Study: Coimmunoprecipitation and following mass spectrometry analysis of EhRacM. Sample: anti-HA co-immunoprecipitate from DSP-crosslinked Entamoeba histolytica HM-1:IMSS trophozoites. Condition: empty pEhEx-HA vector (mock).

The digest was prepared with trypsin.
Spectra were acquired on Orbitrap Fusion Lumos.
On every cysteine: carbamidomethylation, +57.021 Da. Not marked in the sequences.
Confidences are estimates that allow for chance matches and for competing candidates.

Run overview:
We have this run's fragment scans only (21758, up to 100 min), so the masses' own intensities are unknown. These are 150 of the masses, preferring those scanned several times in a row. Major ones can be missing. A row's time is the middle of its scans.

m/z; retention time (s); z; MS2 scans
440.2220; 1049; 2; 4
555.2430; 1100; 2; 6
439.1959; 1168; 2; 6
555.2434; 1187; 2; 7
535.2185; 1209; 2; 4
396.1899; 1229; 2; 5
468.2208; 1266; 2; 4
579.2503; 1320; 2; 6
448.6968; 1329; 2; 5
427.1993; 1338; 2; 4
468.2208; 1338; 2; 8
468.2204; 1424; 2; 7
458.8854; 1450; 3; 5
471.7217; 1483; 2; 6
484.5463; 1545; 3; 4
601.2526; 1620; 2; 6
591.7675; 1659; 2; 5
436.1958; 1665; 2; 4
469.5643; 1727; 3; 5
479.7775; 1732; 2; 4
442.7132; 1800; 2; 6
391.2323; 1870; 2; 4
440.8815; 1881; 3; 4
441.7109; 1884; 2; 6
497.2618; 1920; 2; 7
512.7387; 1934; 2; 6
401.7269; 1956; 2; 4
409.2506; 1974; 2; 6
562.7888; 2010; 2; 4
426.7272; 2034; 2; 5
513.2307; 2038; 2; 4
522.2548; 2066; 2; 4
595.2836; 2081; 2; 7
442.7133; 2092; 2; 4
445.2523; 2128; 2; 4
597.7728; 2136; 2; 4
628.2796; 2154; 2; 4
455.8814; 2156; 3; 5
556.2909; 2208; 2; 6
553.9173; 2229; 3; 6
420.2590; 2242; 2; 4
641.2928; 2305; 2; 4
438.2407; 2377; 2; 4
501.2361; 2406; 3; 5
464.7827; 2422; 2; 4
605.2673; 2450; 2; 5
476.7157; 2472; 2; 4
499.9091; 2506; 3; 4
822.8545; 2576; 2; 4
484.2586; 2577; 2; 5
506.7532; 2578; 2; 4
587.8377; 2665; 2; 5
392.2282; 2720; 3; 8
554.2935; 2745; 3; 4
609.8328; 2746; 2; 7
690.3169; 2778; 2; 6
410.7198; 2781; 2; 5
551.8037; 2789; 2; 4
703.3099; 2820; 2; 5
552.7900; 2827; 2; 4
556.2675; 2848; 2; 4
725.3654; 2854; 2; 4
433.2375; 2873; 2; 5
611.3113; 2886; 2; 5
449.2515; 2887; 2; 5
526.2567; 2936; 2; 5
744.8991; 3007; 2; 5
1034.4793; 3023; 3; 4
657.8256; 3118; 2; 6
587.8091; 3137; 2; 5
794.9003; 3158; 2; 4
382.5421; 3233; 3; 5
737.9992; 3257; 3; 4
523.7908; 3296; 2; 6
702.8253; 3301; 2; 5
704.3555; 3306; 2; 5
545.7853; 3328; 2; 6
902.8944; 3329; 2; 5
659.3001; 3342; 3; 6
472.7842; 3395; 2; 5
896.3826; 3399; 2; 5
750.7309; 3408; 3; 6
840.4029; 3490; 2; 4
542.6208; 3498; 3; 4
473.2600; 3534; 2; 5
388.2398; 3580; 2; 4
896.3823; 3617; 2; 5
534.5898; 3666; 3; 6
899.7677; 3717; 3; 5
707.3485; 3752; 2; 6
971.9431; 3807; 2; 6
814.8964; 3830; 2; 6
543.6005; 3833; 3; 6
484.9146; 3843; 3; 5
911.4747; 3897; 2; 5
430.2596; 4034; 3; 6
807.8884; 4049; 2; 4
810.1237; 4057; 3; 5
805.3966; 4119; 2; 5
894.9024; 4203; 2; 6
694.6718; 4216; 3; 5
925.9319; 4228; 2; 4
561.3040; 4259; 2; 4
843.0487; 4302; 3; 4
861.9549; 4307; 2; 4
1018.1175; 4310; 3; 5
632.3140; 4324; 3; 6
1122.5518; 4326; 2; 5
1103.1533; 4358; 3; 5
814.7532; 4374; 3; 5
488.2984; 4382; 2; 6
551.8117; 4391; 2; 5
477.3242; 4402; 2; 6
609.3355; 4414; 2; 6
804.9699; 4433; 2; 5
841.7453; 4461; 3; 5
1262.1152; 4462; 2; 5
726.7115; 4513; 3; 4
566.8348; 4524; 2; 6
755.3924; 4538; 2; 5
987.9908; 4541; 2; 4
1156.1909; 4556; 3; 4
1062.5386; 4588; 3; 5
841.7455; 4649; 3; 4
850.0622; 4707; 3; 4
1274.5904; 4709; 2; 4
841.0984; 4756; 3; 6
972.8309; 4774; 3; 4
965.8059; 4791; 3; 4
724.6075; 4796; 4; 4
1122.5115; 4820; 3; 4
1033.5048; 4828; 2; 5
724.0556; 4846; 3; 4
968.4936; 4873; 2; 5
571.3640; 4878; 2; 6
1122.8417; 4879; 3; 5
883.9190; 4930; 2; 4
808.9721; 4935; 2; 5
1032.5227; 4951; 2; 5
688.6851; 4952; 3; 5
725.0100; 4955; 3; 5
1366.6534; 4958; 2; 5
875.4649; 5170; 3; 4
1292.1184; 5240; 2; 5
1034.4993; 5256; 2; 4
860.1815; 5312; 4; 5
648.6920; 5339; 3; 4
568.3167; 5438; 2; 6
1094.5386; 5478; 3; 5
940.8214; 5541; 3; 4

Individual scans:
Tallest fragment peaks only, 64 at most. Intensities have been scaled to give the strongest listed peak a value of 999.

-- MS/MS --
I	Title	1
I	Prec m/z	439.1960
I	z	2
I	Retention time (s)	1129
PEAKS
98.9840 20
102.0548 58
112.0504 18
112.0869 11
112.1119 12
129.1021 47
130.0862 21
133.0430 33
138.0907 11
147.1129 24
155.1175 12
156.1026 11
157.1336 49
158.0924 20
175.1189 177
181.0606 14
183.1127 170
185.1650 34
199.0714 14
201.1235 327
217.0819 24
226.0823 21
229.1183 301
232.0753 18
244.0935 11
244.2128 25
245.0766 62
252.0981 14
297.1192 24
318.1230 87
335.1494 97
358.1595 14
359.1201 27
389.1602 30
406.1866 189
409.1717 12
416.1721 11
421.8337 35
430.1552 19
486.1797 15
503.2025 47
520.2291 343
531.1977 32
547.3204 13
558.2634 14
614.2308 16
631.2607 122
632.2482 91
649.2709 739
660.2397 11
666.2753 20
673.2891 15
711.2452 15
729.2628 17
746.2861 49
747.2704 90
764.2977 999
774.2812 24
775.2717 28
Rank 1: LDENACR
Probability correct: 99%
Interpreted peaks: 764.2977 (y6), 649.2709 (y5), 520.2291 (y4), 201.1235 (a2), 229.1183 (b2), 406.1866 (y3), 175.1189 (y1), 631.2607 (y5-H2O), 335.1494 (y2), 632.2482 (y5-NH3), 747.2704 (y6-NH3), 318.1230 (y2-NH3), 245.0766 (DE internal), 102.0548 (immonium E), 746.2861 (y6-H2O), 503.2025 (y4-NH3), 133.0430 (immonium C(cam)), 389.1602 (y3-NH3), 359.1201 (DEN internal), 217.0819 (DE-CO internal), 226.0823 (EN-H2O internal), 158.0924 (y1-NH3), 430.1552 (DENA internal), 232.0753 (AC internal), 358.1595 (b3), 112.0869 (immonium R-NH3), 244.0935 (EN internal)

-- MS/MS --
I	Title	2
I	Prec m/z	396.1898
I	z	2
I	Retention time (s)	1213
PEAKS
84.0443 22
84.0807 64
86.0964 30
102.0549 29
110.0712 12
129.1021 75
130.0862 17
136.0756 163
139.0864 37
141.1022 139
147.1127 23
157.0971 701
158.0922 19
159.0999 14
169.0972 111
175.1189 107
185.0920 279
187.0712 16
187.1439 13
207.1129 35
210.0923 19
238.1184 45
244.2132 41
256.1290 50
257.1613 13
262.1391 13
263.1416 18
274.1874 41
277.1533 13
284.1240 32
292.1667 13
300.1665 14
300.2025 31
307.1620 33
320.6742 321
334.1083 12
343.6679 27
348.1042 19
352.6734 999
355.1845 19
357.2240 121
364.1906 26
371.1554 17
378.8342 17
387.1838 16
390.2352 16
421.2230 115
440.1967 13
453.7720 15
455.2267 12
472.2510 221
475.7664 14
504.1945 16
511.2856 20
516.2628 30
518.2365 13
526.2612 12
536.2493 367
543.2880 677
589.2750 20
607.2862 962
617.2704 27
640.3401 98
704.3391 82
Rank 1: SPADM(ox)VR
Probability correct: 99%
Interpreted peaks: 352.6734 (y6++), 607.2862 (y5), 157.0971 (a2), 543.2880 (y5-CH4SO), 536.2493 (y4), 320.6742 (y6-CH4SO++), 185.0920 (b2), 472.2510 (y4-CH4SO), 141.1022 (PA-CO internal), 357.2240 (y3-CH4SO), 421.2230 (y3), 169.0972 (PA internal), 175.1189 (y1), 640.3401 (y6-CH4SO), 704.3391 (y6), 256.1290 (b3), 238.1184 (b3-H2O), 274.1874 (y2), 284.1240 (PAD internal), 343.6679 (y6-H2O++), 364.1906 (prec-CH4SO++), 589.2750 (y5-H2O), 158.0922 (y1-NH3), 371.1554 (b4), 387.1838 (prec-H2O++), 187.0712 (AD internal), 257.1613 (y2-NH3), 518.2365 (y4-H2O), 334.1083 (ADM(ox) internal)

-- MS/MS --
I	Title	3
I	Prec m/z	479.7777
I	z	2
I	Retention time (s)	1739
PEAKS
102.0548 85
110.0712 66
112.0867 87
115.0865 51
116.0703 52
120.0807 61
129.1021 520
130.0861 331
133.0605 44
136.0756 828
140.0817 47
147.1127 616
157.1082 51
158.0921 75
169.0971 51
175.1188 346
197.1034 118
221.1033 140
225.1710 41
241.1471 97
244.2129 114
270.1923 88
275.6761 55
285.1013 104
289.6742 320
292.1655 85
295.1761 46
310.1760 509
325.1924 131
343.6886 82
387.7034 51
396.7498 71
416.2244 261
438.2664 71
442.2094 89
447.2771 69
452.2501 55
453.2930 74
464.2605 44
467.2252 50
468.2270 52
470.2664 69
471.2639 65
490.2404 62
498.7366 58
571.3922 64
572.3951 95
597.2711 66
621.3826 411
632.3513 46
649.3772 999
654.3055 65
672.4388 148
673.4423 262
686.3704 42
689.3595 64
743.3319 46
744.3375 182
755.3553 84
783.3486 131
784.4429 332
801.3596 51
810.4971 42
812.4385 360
Rank 1: RIPNPAYK
Probability correct: 99%
Interpreted peaks: 649.3772 (b6), 136.0756 (immonium Y), 147.1127 (y1), 129.1021 (y1-H2O), 310.1760 (y2), 621.3826 (a6), 812.4385 (b7), 784.4429 (a7), 130.0861 (y1-NH3), 289.6742 (b5++), 325.1924 (b6++), 241.1471 (b4++), 270.1923 (b2), 112.0867 (immonium R-NH3), 292.1655 (y2-H2O), 471.2639 (prec-NH3++), 689.3595 (y6), 169.0971 (PA internal), 632.3513 (b6-NH3), 464.2605 (b4-NH3)

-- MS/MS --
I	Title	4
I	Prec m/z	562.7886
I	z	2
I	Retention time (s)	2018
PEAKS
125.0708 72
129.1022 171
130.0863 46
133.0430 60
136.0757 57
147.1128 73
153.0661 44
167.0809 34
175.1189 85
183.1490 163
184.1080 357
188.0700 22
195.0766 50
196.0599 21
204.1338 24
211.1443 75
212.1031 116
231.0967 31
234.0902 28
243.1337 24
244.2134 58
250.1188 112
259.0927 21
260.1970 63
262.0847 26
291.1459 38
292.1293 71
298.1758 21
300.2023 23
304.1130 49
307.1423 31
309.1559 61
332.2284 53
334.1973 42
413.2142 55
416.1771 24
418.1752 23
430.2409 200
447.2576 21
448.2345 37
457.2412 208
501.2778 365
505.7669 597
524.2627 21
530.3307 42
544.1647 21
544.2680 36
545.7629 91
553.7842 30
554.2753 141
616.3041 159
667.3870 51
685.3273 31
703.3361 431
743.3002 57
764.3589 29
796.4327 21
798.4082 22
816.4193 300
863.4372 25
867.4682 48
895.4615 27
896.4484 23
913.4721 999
Rank 1: NPPLSDAPGTR
Probability correct: 99%
Interpreted peaks: 913.4721 (y9), 505.7669 (y10++), 703.3361 (y7), 501.2778 (y5), 184.1080 (a2), 816.4193 (y8), 457.2412 (y9++), 430.2409 (y4), 183.1490 (PL-CO internal), 616.3041 (y6), 554.2753 (prec-NH3++), 212.1031 (b2), 175.1189 (y1), 211.1443 (PL internal), 292.1293 (b3-NH3), 309.1559 (b3), 413.2142 (y4-NH3), 195.0766 (b2-NH3), 291.1459 (b3-H2O), 448.2345 (y9-H2O++), 685.3273 (y7-H2O), 553.7842 (prec-H2O++), 895.4615 (y9-H2O), 896.4484 (y9-NH3), 798.4082 (y8-H2O), 298.1758 (PLS internal)

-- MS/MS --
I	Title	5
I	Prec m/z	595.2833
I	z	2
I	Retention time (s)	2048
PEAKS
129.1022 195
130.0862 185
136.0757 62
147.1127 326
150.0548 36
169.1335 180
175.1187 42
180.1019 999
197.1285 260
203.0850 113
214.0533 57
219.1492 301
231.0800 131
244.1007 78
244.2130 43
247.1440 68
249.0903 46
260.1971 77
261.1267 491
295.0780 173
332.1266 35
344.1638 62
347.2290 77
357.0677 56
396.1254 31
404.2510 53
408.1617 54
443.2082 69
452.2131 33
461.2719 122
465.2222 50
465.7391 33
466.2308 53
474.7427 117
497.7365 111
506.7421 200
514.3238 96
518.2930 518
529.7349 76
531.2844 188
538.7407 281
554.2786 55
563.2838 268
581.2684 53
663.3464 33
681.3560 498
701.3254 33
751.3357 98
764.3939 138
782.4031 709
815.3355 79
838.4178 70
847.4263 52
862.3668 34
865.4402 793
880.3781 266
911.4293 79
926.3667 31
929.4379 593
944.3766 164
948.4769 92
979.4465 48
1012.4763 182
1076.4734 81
Rank 1: IM(ox)M(ox)TYGGGSIK
Probability correct: 99%
Interpreted peaks: 865.4402 (y9-CH4SO), 782.4031 (y8), 929.4379 (y9), 518.2930 (y6), 681.3560 (y7), 261.1267 (b2), 147.1127 (y1), 538.7407 (y10++), 563.2838 (prec-CH4SO++), 197.1285 (b2-CH4SO), 506.7421 (y10-CH4SO++), 129.1022 (y1-H2O), 130.0862 (y1-NH3), 1012.4763 (y10-CH4SO), 295.0780 (M(ox)M(ox) internal), 764.3939 (y8-H2O), 231.0800 (M(ox)T-H2O internal), 461.2719 (y5), 1076.4734 (y10), 911.4293 (y9-H2O), 347.2290 (y3), 260.1971 (y2), 529.7349 (y10-H2O++), 344.1638 (b3-CH4SO), 136.0757 (immonium Y), 408.1617 (b3), 404.2510 (y4), 465.2222 (y9++), 249.0903 (M(ox)T internal), 663.3464 (y7-H2O), 396.1254 (M(ox)M(ox)T internal)

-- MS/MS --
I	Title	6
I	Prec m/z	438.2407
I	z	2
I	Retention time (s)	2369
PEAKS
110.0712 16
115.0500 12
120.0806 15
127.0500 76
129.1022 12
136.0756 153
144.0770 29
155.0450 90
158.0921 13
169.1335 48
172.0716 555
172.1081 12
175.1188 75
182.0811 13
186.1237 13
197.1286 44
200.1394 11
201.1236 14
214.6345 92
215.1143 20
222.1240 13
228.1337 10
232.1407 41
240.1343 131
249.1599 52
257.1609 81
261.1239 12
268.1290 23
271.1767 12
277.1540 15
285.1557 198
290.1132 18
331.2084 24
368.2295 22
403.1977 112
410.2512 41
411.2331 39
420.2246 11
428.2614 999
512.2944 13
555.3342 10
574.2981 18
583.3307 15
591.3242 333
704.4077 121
Rank 1: GNLYPVGR
Probability correct: 99%
Interpreted peaks: 428.2614 (y4), 172.0716 (b2), 591.3242 (y5), 285.1557 (b3), 136.0756 (immonium Y), 704.4077 (y6), 214.6345 (y4++), 155.0450 (b2-NH3), 257.1609 (a3), 175.1188 (y1), 249.1599 (LY-CO internal), 169.1335 (PV-CO internal), 197.1286 (PV internal), 232.1407 (y2), 410.2512 (y4-H2O), 411.2331 (y4-NH3), 144.0770 (a2), 331.2084 (y3), 268.1290 (b3-NH3), 215.1143 (y2-NH3), 574.2981 (y5-NH3), 277.1540 (LY internal), 158.0921 (y1-NH3), 261.1239 (YP internal), 200.1394 (NL-CO internal), 228.1337 (NL internal)

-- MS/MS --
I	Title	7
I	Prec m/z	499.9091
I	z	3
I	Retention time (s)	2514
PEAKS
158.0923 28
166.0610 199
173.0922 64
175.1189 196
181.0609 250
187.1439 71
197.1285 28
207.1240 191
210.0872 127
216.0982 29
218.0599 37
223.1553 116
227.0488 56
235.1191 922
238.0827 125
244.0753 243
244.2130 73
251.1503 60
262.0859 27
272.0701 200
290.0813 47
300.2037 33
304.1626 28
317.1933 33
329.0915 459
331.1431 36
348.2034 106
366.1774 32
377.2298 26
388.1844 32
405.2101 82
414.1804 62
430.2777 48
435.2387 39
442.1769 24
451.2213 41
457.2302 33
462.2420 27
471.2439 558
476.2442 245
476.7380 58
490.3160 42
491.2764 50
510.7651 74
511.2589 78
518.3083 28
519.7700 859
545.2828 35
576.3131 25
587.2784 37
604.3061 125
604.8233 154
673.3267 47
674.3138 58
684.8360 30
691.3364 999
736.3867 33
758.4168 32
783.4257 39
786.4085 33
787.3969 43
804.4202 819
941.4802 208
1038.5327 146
Rank 1: ECGLPHISQATER
Probability correct: 99%
Interpreted peaks: 691.3364 (y6), 235.1191 (PH internal), 519.7700 (y9++), 804.4202 (y7), 471.2439 (y8++), 329.0915 (b3-H2O), 476.2442 (y4), 941.4802 (y8), 272.0701 (b2-H2O), 175.1189 (y1), 207.1240 (PH-CO internal), 604.8233 (y11++), 1038.5327 (y9), 604.3061 (y5), 223.1553 (HI-CO internal), 348.2034 (LPH internal), 405.2101 (y3), 511.2589 (y9-NH3++), 510.7651 (y9-H2O++), 173.0922 (AT internal), 251.1503 (HI internal), 674.3138 (y6-NH3), 290.0813 (b2), 673.3267 (y6-H2O), 787.3969 (y7-NH3), 435.2387 (PHIS internal), 587.2784 (y5-NH3), 218.0599 (CG internal), 331.1431 (CGL internal), 786.4085 (y7-H2O), 388.1844 (y3-NH3), 684.8360 (y12++), 216.0982 (SQ internal), 304.1626 (y2), 158.0923 (y1-NH3), 262.0859 (a2), 462.2420 (y8-H2O++), 576.3131 (y10++), 442.1769 (b4-H2O)

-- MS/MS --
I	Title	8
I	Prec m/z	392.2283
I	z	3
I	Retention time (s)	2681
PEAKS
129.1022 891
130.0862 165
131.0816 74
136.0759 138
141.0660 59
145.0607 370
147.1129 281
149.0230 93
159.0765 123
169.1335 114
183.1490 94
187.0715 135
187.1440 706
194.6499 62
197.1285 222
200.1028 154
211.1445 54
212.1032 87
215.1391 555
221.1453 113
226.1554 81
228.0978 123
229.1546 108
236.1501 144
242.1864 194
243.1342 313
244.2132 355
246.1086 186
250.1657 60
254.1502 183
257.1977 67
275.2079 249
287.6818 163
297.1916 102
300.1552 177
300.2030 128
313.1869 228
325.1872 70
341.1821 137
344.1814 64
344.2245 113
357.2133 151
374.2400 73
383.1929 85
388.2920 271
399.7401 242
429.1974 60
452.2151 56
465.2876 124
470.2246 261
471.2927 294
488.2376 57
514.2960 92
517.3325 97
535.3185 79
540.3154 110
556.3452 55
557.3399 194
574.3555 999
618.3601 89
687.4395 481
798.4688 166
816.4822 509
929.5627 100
Rank 1: SGTLEIGELKK
Probability correct: 99%
Interpreted peaks: 574.3555 (y5), 129.1022 (y1-H2O), 187.1440 (TL-CO internal), 215.1391 (TL internal), 816.4822 (y7), 687.4395 (y6), 145.0607 (b2), 243.1342 (LE internal), 147.1129 (y1), 388.2920 (y3), 470.2246 (b5-H2O), 275.2079 (y2), 399.7401 (y7-H2O++), 197.1285 (TL-H2O internal), 242.1864 (LK internal), 246.1086 (b3), 300.1552 (EIG internal), 798.4688 (y7-H2O), 130.0862 (y1-NH3), 287.6818 (y5++), 341.1821 (b4-H2O), 187.0715 (GE internal), 465.2876 (y8++), 159.0765 (GT internal), 228.0978 (b3-H2O), 344.2245 (y6++), 929.5627 (y8), 517.3325 (y4), 535.3185 (y10-H2O++), 131.0816 (GT-CO internal), 257.1977 (y2-H2O), 344.1814 (TLE internal), 194.6499 (y3++), 250.1657 (y4-H2O++), 429.1974 (EIGE internal), 141.0660 (GT-H2O internal), 488.2376 (b5), 556.3452 (y5-H2O)

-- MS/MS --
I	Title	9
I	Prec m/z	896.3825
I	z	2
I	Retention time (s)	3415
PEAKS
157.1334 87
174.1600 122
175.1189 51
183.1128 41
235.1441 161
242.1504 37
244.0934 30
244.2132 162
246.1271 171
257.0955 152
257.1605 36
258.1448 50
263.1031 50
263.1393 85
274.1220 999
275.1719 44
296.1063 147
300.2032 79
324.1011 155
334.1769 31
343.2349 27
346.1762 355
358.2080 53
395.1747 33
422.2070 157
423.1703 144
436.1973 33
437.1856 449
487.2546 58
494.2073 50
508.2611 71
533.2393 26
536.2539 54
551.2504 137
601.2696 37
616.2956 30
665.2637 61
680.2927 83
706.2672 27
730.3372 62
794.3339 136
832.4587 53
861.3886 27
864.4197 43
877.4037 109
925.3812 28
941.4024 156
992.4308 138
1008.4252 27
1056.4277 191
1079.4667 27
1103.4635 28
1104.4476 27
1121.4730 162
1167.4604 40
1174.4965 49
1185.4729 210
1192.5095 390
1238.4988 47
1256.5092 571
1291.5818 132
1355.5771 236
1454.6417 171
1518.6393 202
Rank 1: LCYVAEDFNEEM(ox)QK
Probability correct: 99%
Interpreted peaks: 274.1220 (b2), 1256.5092 (y10), 437.1856 (b3), 1192.5095 (y10-CH4SO), 1355.5771 (y11), 1185.4729 (y9), 1518.6393 (y12), 1056.4277 (y8), 1454.6417 (y12-CH4SO), 246.1271 (a2), 1121.4730 (y9-CH4SO), 235.1441 (YV-CO internal), 422.2070 (y3), 941.4024 (y7), 324.1011 (CY internal), 296.1063 (CY-CO internal), 423.1703 (CYV internal), 992.4308 (y8-CH4SO), 551.2504 (y4), 794.3339 (y6), 1291.5818 (y11-CH4SO), 877.4037 (y7-CH4SO), 263.1393 (YV internal), 680.2927 (y5), 508.2611 (a4), 730.3372 (y6-CH4SO), 487.2546 (y4-CH4SO), 536.2539 (b4), 358.2080 (y3-CH4SO), 494.2073 (CYVA internal), 258.1448 (y2-NH3), 263.1031 (DF internal), 1238.4988 (y10-H2O), 275.1719 (y2), 1167.4604 (y9-H2O), 257.1605 (y2-H2O), 334.1769 (YVA internal), 244.0934 (NE internal), 616.2956 (y5-CH4SO), 533.2393 (y4-H2O)

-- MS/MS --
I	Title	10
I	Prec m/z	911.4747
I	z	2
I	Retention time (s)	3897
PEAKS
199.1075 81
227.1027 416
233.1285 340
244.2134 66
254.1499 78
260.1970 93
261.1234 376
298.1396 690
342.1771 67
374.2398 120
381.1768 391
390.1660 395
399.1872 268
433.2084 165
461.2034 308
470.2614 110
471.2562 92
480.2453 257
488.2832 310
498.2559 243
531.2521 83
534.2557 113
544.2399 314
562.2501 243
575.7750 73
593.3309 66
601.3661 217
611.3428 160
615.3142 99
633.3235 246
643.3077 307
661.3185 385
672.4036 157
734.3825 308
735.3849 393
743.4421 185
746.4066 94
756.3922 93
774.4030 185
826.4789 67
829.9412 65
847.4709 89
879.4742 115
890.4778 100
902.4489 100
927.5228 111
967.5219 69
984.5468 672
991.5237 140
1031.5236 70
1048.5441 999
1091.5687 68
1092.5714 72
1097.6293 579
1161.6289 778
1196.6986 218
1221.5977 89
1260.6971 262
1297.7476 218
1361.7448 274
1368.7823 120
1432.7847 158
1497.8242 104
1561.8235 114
Rank 1: YPEATVIGTM(ox)AALNNIK
Probability correct: 99%
Interpreted peaks: 1048.5441 (y10), 1161.6289 (y11), 298.1396 (PEA internal), 984.5468 (y10-CH4SO), 1097.6293 (y11-CH4SO), 227.1027 (PE internal), 390.1660 (b3), 661.3185 (b6), 261.1234 (b2), 233.1285 (a2), 544.2399 (b5-H2O), 488.2832 (y4), 461.2034 (b4), 643.3077 (b6-H2O), 1361.7448 (y13), 399.1872 (PEAT internal), 1260.6971 (y12), 633.3235 (a6), 562.2501 (b5), 498.2559 (PEATV internal), 1196.6986 (y12-CH4SO), 1297.7476 (y13-CH4SO), 601.3661 (y5), 774.4030 (b7), 743.4421 (y7), 433.2084 (a4), 611.3428 (PEATVI internal), 1432.7847 (y14), 672.4036 (y6), 991.5237 (y9), 1368.7823 (y14-CH4SO), 374.2398 (y3), 879.4742 (prec-CH4SO++), 1561.8235 (y15), 534.2557 (a5), 927.5228 (y9-CH4SO), 1497.8242 (y15-CH4SO), 890.4778 (y8), 746.4066 (a7), 260.1970 (y2), 756.3922 (b7-H2O), 471.2562 (y4-NH3), 199.1075 (PE-CO internal), 1031.5236 (y10-NH3), 342.1771 (LNN internal), 826.4789 (y8-CH4SO), 829.9412 (y16++)

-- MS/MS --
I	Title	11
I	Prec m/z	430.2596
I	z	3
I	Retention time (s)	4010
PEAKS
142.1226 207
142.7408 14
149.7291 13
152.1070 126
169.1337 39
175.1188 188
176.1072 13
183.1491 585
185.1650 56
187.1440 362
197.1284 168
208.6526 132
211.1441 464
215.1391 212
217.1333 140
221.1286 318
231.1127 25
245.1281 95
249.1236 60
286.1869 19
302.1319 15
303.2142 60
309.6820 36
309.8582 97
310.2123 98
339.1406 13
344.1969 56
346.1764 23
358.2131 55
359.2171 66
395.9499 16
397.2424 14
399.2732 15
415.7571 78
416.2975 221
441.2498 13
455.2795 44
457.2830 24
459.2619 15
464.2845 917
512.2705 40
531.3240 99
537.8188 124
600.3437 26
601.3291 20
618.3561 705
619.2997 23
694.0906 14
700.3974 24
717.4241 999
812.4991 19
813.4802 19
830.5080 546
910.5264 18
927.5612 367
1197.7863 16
Rank 1: LTFPLVSDIKR
Probability correct: 99%
Interpreted peaks: 717.4241 (y6), 464.2845 (y8++), 618.3561 (y5), 183.1491 (PL-CO internal), 830.5080 (y7), 211.1441 (PL internal), 927.5612 (y8), 187.1440 (a2), 221.1286 (TF-CO internal), 416.2975 (y3), 215.1391 (b2), 175.1188 (y1), 197.1284 (b2-H2O), 217.1333 (FP-CO internal), 208.6526 (y3++), 537.8188 (y9++), 531.3240 (y4), 310.2123 (PLV internal), 309.8582 (y8+++), 245.1281 (FP internal), 415.7571 (y7++), 359.2171 (y6++), 249.1236 (TF internal), 303.2142 (y2), 344.1969 (b3-H2O), 358.2131 (FPL internal), 455.2795 (y8-H2O++), 512.2705 (PLVSD internal), 309.6820 (y5++), 600.3437 (y5-H2O), 231.1127 (TF-H2O internal), 457.2830 (FPLV internal), 700.3974 (y6-NH3), 346.1764 (TFP internal), 601.3291 (y5-NH3), 812.4991 (y7-H2O), 286.1869 (y2-NH3), 813.4802 (y7-NH3), 910.5264 (y8-NH3), 302.1319 (VSD internal), 399.2732 (y3-NH3), 459.2619 (b4), 397.2424 (PLVS internal), 441.2498 (b4-H2O)

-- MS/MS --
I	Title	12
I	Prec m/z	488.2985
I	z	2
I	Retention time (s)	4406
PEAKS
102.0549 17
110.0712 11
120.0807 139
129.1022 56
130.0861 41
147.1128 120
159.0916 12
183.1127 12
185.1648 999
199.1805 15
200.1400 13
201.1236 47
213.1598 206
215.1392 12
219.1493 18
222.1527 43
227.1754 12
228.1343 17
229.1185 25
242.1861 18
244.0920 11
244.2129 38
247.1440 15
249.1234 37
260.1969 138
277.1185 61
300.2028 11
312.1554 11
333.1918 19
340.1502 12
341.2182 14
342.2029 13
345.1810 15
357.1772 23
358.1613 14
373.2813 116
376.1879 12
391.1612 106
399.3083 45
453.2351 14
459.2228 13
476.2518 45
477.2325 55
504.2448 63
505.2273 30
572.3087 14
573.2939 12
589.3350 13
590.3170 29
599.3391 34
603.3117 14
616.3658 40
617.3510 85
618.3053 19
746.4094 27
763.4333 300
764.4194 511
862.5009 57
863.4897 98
Rank 1: LVFENLLK
Probability correct: 99%
Interpreted peaks: 185.1648 (a2), 763.4333 (y6), 213.1598 (b2), 120.0807 (immonium F), 260.1969 (y2), 147.1128 (y1), 373.2813 (y3), 391.1612 (FEN internal), 504.2448 (FENL internal), 277.1185 (FE internal), 862.5009 (y7), 129.1022 (y1-H2O), 130.0861 (y1-NH3), 616.3658 (y5), 249.1234 (FE-CO internal), 599.3391 (y5-NH3), 746.4094 (y6-NH3), 357.1772 (ENL internal), 219.1493 (VF-CO internal), 242.1861 (y2-H2O), 102.0549 (immonium E), 228.1343 (NL internal), 199.1805 (LL-CO internal), 247.1440 (VF internal), 603.3117 (b5), 341.2182 (NLL internal), 200.1400 (NL-CO internal), 227.1754 (LL internal), 376.1879 (VFE internal), 244.0920 (EN internal)

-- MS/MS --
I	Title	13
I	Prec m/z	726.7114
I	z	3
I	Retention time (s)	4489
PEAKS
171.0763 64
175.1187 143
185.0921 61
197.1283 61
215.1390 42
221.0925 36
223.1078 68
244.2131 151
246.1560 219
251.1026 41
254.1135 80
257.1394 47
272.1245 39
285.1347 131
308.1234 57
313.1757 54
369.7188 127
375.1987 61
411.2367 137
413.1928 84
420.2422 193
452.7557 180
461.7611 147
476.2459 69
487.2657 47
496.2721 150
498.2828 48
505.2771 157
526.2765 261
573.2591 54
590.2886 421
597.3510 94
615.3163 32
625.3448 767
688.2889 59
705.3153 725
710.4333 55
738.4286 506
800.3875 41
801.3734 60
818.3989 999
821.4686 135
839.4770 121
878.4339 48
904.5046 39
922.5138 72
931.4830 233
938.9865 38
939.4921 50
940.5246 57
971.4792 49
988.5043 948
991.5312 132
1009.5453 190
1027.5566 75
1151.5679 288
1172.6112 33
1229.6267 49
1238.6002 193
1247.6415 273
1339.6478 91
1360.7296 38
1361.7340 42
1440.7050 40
Rank 1: HFGALVLTTSYGILDNTEAR
Probability correct: 99%
Interpreted peaks: 818.3989 (y7), 988.5043 (y9), 625.3448 (b6), 705.3153 (y6), 738.4286 (b7), 590.2886 (y5), 1151.5679 (y10), 1247.6415 (b12), 526.2765 (b5), 931.4830 (y8), 246.1560 (y2), 1238.6002 (y11), 420.2422 (b8++), 1009.5453 (b10-H2O), 505.2771 (b10-H2O++), 461.7611 (b9-H2O++), 175.1187 (y1), 411.2367 (b8-H2O++), 821.4686 (b8-H2O), 285.1347 (b2), 369.7188 (b7++), 839.4770 (b8), 597.3510 (a6), 1339.6478 (y12), 413.1928 (b4), 1027.5566 (b10), 922.5138 (b9-H2O), 476.2459 (y4), 223.1078 (SY-CO internal), 197.1283 (LT-H2O internal), 375.1987 (y3), 801.3734 (y7-NH3), 688.2889 (y6-NH3), 308.1234 (SYG internal), 940.5246 (b9), 710.4333 (a7), 313.1757 (b6++), 573.2591 (y5-NH3), 939.4921 (y18-NH3++ M+1), 1229.6267 (b12-H2O), 971.4792 (y9-NH3), 498.2828 (a5), 257.1394 (a2), 215.1390 (LT internal), 1361.7340 (b13 M+1), 251.1026 (SY internal), 800.3875 (y7-H2O), 1440.7050 (y13), 938.9865 (y18-NH3++), 1360.7296 (b13), 221.0925 (YG internal), 1172.6112 (b11-H2O), 615.3163 (b12-H2O++)

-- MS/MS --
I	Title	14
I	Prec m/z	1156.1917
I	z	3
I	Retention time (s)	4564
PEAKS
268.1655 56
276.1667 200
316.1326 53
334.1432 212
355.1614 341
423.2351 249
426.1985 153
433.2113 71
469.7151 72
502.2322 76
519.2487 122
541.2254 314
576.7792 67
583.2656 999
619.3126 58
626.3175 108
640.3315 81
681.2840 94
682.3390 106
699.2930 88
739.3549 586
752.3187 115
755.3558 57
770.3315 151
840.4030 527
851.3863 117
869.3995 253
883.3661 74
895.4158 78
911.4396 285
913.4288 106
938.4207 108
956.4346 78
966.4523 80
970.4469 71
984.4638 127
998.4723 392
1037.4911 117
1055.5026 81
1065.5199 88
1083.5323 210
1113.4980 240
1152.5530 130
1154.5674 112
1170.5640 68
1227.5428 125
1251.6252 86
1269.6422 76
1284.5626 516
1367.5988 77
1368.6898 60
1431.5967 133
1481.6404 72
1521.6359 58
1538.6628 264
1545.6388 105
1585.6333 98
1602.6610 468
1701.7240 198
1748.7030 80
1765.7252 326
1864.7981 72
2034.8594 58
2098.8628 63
Rank 1: ITPEQADGTAVSVVSM(ox)VYGNM(ox)GNDSATGVCFTR
Probability correct: 99%
Interpreted peaks: 583.2656 (y4), 739.3549 (y6), 840.4030 (y7), 1284.5626 (y12), 1602.6610 (y15), 998.4723 (y9), 355.1614 (PEQ internal), 1765.7252 (y16), 541.2254 (PEQAD internal), 911.4396 (y8), 1538.6628 (y15-CH4SO), 423.2351 (y3), 1113.4980 (y10), 334.1432 (VSM(ox) internal), 1083.5323 (b11), 276.1667 (y2), 1701.7240 (y16-CH4SO), 426.1985 (PEQA internal), 1431.5967 (y13), 1152.5530 (b12-H2O), 984.4638 (b10), 1227.5428 (y11), 682.3390 (y5), 913.4288 (b9), 1545.6388 (y14), 1585.6333 (y15-NH3), 1065.5199 (b11-H2O), 1251.6252 (b13-H2O), 640.3315 (b6), 1748.7030 (y16-NH3), 966.4523 (b10-H2O), 895.4158 (b9-H2O), 1367.5988 (y13-CH4SO), 1269.6422 (b13), 883.3661 (y16++), 1481.6404 (y14-CH4SO), 1864.7981 (y17), 433.2113 (VVSM(ox) internal), 1170.5640 (b12), 2098.8628 (y19), 1368.6898 (b14), 2034.8594 (y19-CH4SO), 755.3558 (b7), 316.1326 (VSM(ox)-H2O internal)

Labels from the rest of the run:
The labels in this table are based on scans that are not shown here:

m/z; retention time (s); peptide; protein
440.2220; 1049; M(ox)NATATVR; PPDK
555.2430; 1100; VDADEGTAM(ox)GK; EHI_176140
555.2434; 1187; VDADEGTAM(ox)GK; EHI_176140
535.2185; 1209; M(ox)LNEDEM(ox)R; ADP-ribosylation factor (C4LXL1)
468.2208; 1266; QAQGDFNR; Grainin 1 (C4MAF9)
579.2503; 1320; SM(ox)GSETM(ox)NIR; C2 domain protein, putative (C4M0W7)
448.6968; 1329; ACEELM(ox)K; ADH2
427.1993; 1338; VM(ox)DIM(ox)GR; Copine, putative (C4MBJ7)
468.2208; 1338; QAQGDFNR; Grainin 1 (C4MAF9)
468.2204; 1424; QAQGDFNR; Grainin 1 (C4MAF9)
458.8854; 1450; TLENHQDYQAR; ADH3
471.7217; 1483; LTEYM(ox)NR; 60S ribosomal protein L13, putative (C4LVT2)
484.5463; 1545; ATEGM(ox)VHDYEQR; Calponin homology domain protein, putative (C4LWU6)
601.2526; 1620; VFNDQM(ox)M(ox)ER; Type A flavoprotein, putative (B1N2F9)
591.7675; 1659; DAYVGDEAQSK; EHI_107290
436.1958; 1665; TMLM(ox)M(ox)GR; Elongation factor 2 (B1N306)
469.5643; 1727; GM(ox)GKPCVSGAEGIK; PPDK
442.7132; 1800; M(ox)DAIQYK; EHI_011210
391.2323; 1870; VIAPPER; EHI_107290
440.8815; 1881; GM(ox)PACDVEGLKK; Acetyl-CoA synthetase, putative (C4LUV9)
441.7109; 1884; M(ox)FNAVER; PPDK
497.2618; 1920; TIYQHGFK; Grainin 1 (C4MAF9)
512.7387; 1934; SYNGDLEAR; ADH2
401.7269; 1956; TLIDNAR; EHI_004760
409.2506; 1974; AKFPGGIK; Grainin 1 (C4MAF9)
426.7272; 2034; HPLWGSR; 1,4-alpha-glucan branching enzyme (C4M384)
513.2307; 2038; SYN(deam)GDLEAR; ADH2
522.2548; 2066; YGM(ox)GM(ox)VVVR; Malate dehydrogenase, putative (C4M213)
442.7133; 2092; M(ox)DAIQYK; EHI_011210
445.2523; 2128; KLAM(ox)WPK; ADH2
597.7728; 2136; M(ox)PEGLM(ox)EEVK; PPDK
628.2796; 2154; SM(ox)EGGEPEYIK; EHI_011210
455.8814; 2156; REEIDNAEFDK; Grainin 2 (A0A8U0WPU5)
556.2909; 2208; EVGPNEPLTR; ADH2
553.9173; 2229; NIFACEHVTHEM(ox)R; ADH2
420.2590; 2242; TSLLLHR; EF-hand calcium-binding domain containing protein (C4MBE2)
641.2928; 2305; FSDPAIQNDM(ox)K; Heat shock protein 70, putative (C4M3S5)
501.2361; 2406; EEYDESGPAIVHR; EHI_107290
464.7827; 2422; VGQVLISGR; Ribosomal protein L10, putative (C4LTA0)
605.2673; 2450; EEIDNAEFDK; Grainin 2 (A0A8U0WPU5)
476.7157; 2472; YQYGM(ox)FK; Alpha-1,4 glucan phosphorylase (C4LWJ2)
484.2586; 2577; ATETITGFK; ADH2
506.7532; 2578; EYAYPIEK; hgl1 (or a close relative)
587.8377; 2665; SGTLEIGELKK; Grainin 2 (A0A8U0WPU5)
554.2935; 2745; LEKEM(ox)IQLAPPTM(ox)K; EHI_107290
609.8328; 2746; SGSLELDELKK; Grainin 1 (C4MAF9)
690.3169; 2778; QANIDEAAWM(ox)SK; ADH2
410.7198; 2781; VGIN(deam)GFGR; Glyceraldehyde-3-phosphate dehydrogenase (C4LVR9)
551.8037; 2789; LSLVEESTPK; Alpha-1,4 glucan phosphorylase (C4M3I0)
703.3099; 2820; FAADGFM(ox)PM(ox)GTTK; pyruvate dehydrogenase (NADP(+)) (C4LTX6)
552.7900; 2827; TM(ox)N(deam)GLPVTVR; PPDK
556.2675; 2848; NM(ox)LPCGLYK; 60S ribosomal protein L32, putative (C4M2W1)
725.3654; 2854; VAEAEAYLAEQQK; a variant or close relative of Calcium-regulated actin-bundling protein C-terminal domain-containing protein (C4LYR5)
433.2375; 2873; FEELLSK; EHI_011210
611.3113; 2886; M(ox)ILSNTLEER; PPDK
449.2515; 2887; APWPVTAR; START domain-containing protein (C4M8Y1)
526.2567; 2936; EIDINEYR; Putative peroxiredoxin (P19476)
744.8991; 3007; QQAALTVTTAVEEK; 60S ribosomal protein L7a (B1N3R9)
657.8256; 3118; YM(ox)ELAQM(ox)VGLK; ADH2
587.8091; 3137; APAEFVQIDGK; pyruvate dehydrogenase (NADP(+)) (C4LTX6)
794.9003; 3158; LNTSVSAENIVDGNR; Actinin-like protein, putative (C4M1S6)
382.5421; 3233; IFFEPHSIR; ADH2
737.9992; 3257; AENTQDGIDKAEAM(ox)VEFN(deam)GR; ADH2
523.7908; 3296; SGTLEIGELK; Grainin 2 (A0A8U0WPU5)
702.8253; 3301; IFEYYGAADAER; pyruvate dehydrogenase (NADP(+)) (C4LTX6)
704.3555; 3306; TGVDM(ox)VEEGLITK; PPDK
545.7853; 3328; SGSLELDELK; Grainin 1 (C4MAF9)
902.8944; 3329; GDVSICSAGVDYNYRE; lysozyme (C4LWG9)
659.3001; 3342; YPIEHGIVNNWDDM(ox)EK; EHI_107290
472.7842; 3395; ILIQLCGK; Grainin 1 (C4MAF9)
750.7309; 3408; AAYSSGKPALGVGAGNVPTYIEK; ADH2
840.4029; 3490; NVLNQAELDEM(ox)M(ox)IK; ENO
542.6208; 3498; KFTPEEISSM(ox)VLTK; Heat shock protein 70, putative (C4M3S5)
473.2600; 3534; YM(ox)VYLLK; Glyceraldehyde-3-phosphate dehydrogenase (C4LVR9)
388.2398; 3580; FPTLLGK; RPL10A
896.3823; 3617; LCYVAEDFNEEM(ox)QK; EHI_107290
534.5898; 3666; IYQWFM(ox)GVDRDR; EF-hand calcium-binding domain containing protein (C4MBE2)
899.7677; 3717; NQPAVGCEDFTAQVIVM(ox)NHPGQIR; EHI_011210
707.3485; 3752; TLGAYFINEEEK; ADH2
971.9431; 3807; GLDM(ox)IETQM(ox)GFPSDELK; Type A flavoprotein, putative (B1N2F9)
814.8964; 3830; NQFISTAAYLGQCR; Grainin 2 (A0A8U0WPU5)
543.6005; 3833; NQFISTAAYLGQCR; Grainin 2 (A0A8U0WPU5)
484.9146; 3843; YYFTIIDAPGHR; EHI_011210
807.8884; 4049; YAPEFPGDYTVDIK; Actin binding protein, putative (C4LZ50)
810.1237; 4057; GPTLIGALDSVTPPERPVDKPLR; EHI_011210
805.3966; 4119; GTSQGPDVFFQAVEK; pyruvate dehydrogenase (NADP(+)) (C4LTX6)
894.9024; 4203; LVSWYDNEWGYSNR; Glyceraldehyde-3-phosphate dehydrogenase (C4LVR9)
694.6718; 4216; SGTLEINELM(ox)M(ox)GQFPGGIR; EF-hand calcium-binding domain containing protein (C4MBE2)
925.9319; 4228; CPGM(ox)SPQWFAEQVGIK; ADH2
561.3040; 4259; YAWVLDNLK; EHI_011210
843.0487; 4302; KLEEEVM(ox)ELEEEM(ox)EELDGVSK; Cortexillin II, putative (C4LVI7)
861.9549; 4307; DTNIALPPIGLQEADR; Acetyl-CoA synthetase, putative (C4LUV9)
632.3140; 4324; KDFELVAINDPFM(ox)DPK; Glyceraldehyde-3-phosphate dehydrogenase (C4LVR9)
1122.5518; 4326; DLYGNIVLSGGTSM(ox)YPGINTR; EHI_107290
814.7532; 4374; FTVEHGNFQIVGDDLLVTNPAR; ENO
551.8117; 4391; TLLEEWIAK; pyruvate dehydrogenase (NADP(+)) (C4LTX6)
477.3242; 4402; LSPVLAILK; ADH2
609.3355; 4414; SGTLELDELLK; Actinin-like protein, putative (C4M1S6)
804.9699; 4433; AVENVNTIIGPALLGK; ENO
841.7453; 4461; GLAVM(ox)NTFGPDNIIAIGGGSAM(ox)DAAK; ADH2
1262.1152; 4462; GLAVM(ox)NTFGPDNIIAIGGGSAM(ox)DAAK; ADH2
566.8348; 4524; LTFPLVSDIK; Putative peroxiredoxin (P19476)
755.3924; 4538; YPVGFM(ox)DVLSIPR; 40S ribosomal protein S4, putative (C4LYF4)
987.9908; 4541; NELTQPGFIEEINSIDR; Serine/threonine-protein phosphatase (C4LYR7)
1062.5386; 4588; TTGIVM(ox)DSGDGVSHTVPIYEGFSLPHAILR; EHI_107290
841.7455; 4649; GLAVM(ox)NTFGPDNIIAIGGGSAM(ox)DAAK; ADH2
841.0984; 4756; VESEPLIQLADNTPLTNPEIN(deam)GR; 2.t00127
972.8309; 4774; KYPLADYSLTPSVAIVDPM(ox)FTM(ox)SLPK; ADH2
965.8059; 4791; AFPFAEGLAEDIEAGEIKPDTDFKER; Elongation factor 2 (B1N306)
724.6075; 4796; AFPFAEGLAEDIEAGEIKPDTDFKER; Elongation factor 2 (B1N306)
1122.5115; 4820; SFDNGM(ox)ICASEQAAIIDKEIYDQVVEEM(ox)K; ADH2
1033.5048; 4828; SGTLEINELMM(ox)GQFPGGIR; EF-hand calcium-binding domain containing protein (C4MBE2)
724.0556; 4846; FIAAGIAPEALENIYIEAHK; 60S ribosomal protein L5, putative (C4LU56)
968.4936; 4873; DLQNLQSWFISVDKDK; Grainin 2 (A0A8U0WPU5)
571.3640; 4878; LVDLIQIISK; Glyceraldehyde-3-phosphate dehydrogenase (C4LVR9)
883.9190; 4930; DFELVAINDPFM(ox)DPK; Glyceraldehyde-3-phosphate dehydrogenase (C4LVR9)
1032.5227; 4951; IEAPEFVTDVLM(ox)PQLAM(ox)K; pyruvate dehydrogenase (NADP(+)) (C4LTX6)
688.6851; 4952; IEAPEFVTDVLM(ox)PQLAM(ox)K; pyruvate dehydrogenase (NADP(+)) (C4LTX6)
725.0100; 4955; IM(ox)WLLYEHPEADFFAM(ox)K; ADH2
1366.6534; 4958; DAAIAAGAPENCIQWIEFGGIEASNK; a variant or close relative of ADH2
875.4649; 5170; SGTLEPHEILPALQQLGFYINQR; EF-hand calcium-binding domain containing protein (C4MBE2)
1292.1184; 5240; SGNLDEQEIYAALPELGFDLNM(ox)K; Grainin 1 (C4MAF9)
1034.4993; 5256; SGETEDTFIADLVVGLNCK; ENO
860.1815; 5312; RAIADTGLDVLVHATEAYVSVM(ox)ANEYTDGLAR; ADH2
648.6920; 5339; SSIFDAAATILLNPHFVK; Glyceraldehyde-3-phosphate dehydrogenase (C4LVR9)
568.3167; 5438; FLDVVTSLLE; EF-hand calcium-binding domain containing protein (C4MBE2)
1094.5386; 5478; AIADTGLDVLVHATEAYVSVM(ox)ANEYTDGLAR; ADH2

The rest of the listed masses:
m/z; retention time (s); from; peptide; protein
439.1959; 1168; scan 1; LDENACR; Grainin 1 (C4MAF9)
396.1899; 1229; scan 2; SPADM(ox)VR; 60S ribosomal protein L13, putative (C4M3F3)
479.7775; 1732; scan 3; RIPNPAYK; CRT
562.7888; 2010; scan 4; NPPLSDAPGTR; lgl1
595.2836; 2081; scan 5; IM(ox)M(ox)TYGGGSIK; ADH3
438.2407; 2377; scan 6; GNLYPVGR; Acetyl-CoA synthetase, putative (C4LUV9)
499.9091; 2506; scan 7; ECGLPHISQATER; PEPCK2 (or a close relative)
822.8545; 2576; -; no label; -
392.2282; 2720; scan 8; SGTLEIGELKK; Grainin 2 (A0A8U0WPU5)
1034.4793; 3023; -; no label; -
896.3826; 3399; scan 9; LCYVAEDFNEEM(ox)QK; EHI_107290
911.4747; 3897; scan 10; YPEATVIGTM(ox)AALNNIK; Type A flavoprotein, putative (B1N2F9)
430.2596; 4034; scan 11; LTFPLVSDIKR; Putative peroxiredoxin (P19476)
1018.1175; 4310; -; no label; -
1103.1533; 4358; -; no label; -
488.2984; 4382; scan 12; LVFENLLK; ADH2
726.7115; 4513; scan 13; HFGALVLTTSYGILDNTEAR; 40S ribosomal protein S15a, putative (C4LXM0)
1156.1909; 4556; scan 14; ITPEQADGTAVSVVSM(ox)VYGNM(ox)GNDSATGVCFTR; PPDK
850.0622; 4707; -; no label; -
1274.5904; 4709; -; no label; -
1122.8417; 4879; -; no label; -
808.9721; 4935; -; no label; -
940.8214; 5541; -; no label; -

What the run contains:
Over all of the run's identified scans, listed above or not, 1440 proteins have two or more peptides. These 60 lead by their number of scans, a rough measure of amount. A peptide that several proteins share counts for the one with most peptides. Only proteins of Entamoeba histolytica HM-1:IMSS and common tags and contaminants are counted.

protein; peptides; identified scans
Aldehyde-alcohol dehydrogenase 2 (ADH2, Q24803); 60; 489
Actin (EHI_107290, P11426); 30; 354
pyruvate dehydrogenase (NADP(+)) (EHI_051060, C4LTX6); 64; 249
Pyruvate, phosphate dikinase (PPDK, P37213); 65; 239
Myosin heavy chain (EHI_110180, C4LU72); 152; 236
Grainin 2 (EHI_167310, A0A8U0WPU5); 19; 226
Grainin 1 (EHI_167300, C4MAF9); 23; 222
Glyceraldehyde-3-phosphate dehydrogenase (EHI_008200, C4LVR9); 23; 210
PPi-type phosphoenolpyruvate carboxykinase 2 (PEPCK2, C4M1E4); 61; 151
Putative peroxiredoxin (P19476); 24; 130
Galactose/N-acetyl-D-galactosamine lectin heavy subunit 1 (hgl1, P32022); 76; 129
Elongation factor 1-alpha (EHI_011210, P31018); 27; 126
EF-hand calcium-binding domain containing protein (EHI_060740, C4MBE2); 12; 123
Glycosyltransferase, putative (EHI_085980, C4M353); 63; 121
Unconventional myosin IB (EHI_110810, C4LUC7); 46; 120
Acetyl-CoA synthetase, putative (EHI_178960, C4LUV9); 49; 117
Heat shock protein 70, putative (EHI_052860, C4M3S5); 40; 112
Uncharacterized protein (EHI_083620, C4M946); 75; 111
proton-translocating NAD(P)(+) transhydrogenase (EHI_014030, A0A8U0WPM4); 50; 99
Elongation factor 2 (EHI_166810, B1N306); 41; 96
Type A flavoprotein, putative (EHI_096710, B1N2F9); 31; 92
NADP-dependent alcohol dehydrogenase 3 (ADH3, Q24857); 25; 92
EGF-like domain-containing protein (EHI_006980, A0A8U0WPN4); 54; 91
Profilin-1 (EHI_176140, P49230); 5; 90
Enolase 1 (ENO, P51555); 21; 85
UDP-glucose:glycoprotein glucosyltransferase, putative (EHI_015280, C4M0W6); 58; 84
Malic enzyme, putative (EHI_044970, A0A8U0WNY6); 30; 84
Calponin homology domain protein, putative (EHI_199000, C4LWU6); 39; 75
TNase-like domain-containing protein (EHI_005150, C4M0A8); 55; 74
Cleavage and polyadenylation specificity factor subunit, putative (EHI_106110, C4M386); 51; 74
Nuclease domain containing protein (EHI_101240, C4M8B5); 48; 73
1,4-alpha-glucan branching enzyme (EHI_106090, C4M384); 40; 69
60S ribosomal protein L3, putative (EHI_005890, C4LW09); 23; 68
Filopodin, putative (EHI_080740, C4M9P2); 54; 67
Large ribosomal subunit protein uL4 (RPL4, O15594); 31; 66
NAD(FAD)-dependent dehydrogenase, putative (EHI_099700, C4M6H3); 43; 65
Filamin 2, putative (EHI_104630, C4LZ72); 37; 63
Adenylyl cyclase-associated protein (EHI_136150, C4M295); 27; 63
Actinin-like protein, putative (EHI_164440, C4M1S6); 23; 62
WD domain containing protein (EHI_103410, A0A8U0WQ03); 44; 59
Cell division cycle protein 48, putative (EHI_045120, C4LTC5); 43; 59
NADP-dependent isopropanol dehydrogenase (ADH1, P35630); 19; 59
Alpha-1,4 glucan phosphorylase (EHI_138380, C4M3I0); 31; 57
Endoplasmic reticulum chaperone BIP (EHI_199590, C4M770); 36; 55
Actin-related protein 2 (EHI_111050, C4M5I6); 27; 55
Phosphoglycerate kinase (EHI_188180, C4M192); 26; 55
J domain-containing protein (EHI_188910, C4M2V8); 48; 54
Alpha-1,4 glucan phosphorylase (EHI_096830, C4LWJ2); 37; 54
Heat shock protein 90, putative (EHI_102270, C4MBP1); 34; 54
Dynamin-like protein (EHI_052740, C4M3R5); 34; 53
Uncharacterized protein (EHI_035430, C4LXX4); 47; 52
Malate dehydrogenase, putative (EHI_165350, C4M213); 18; 52
90 kDa heat shock protein, putative (EHI_163480, C4M3S9); 37; 51
Cortexillin II, putative (EHI_103430, C4LVI7); 31; 51
fructose-bisphosphate aldolase (EHI_098570, C4LXD7); 20; 50
Antigenic protein P1 (EHI_015380, P20302); 37; 49
Uncharacterized protein (EHI_068510, C4LU42); 37; 49
40S ribosomal protein S4, putative (EHI_003940, C4LYF4); 18; 49
Rap-GAP domain-containing protein (EHI_138990, B1N3Q0); 43; 48
Protein transport protein Sec24, putative (EHI_048310, A0A8U0WPL7); 32; 48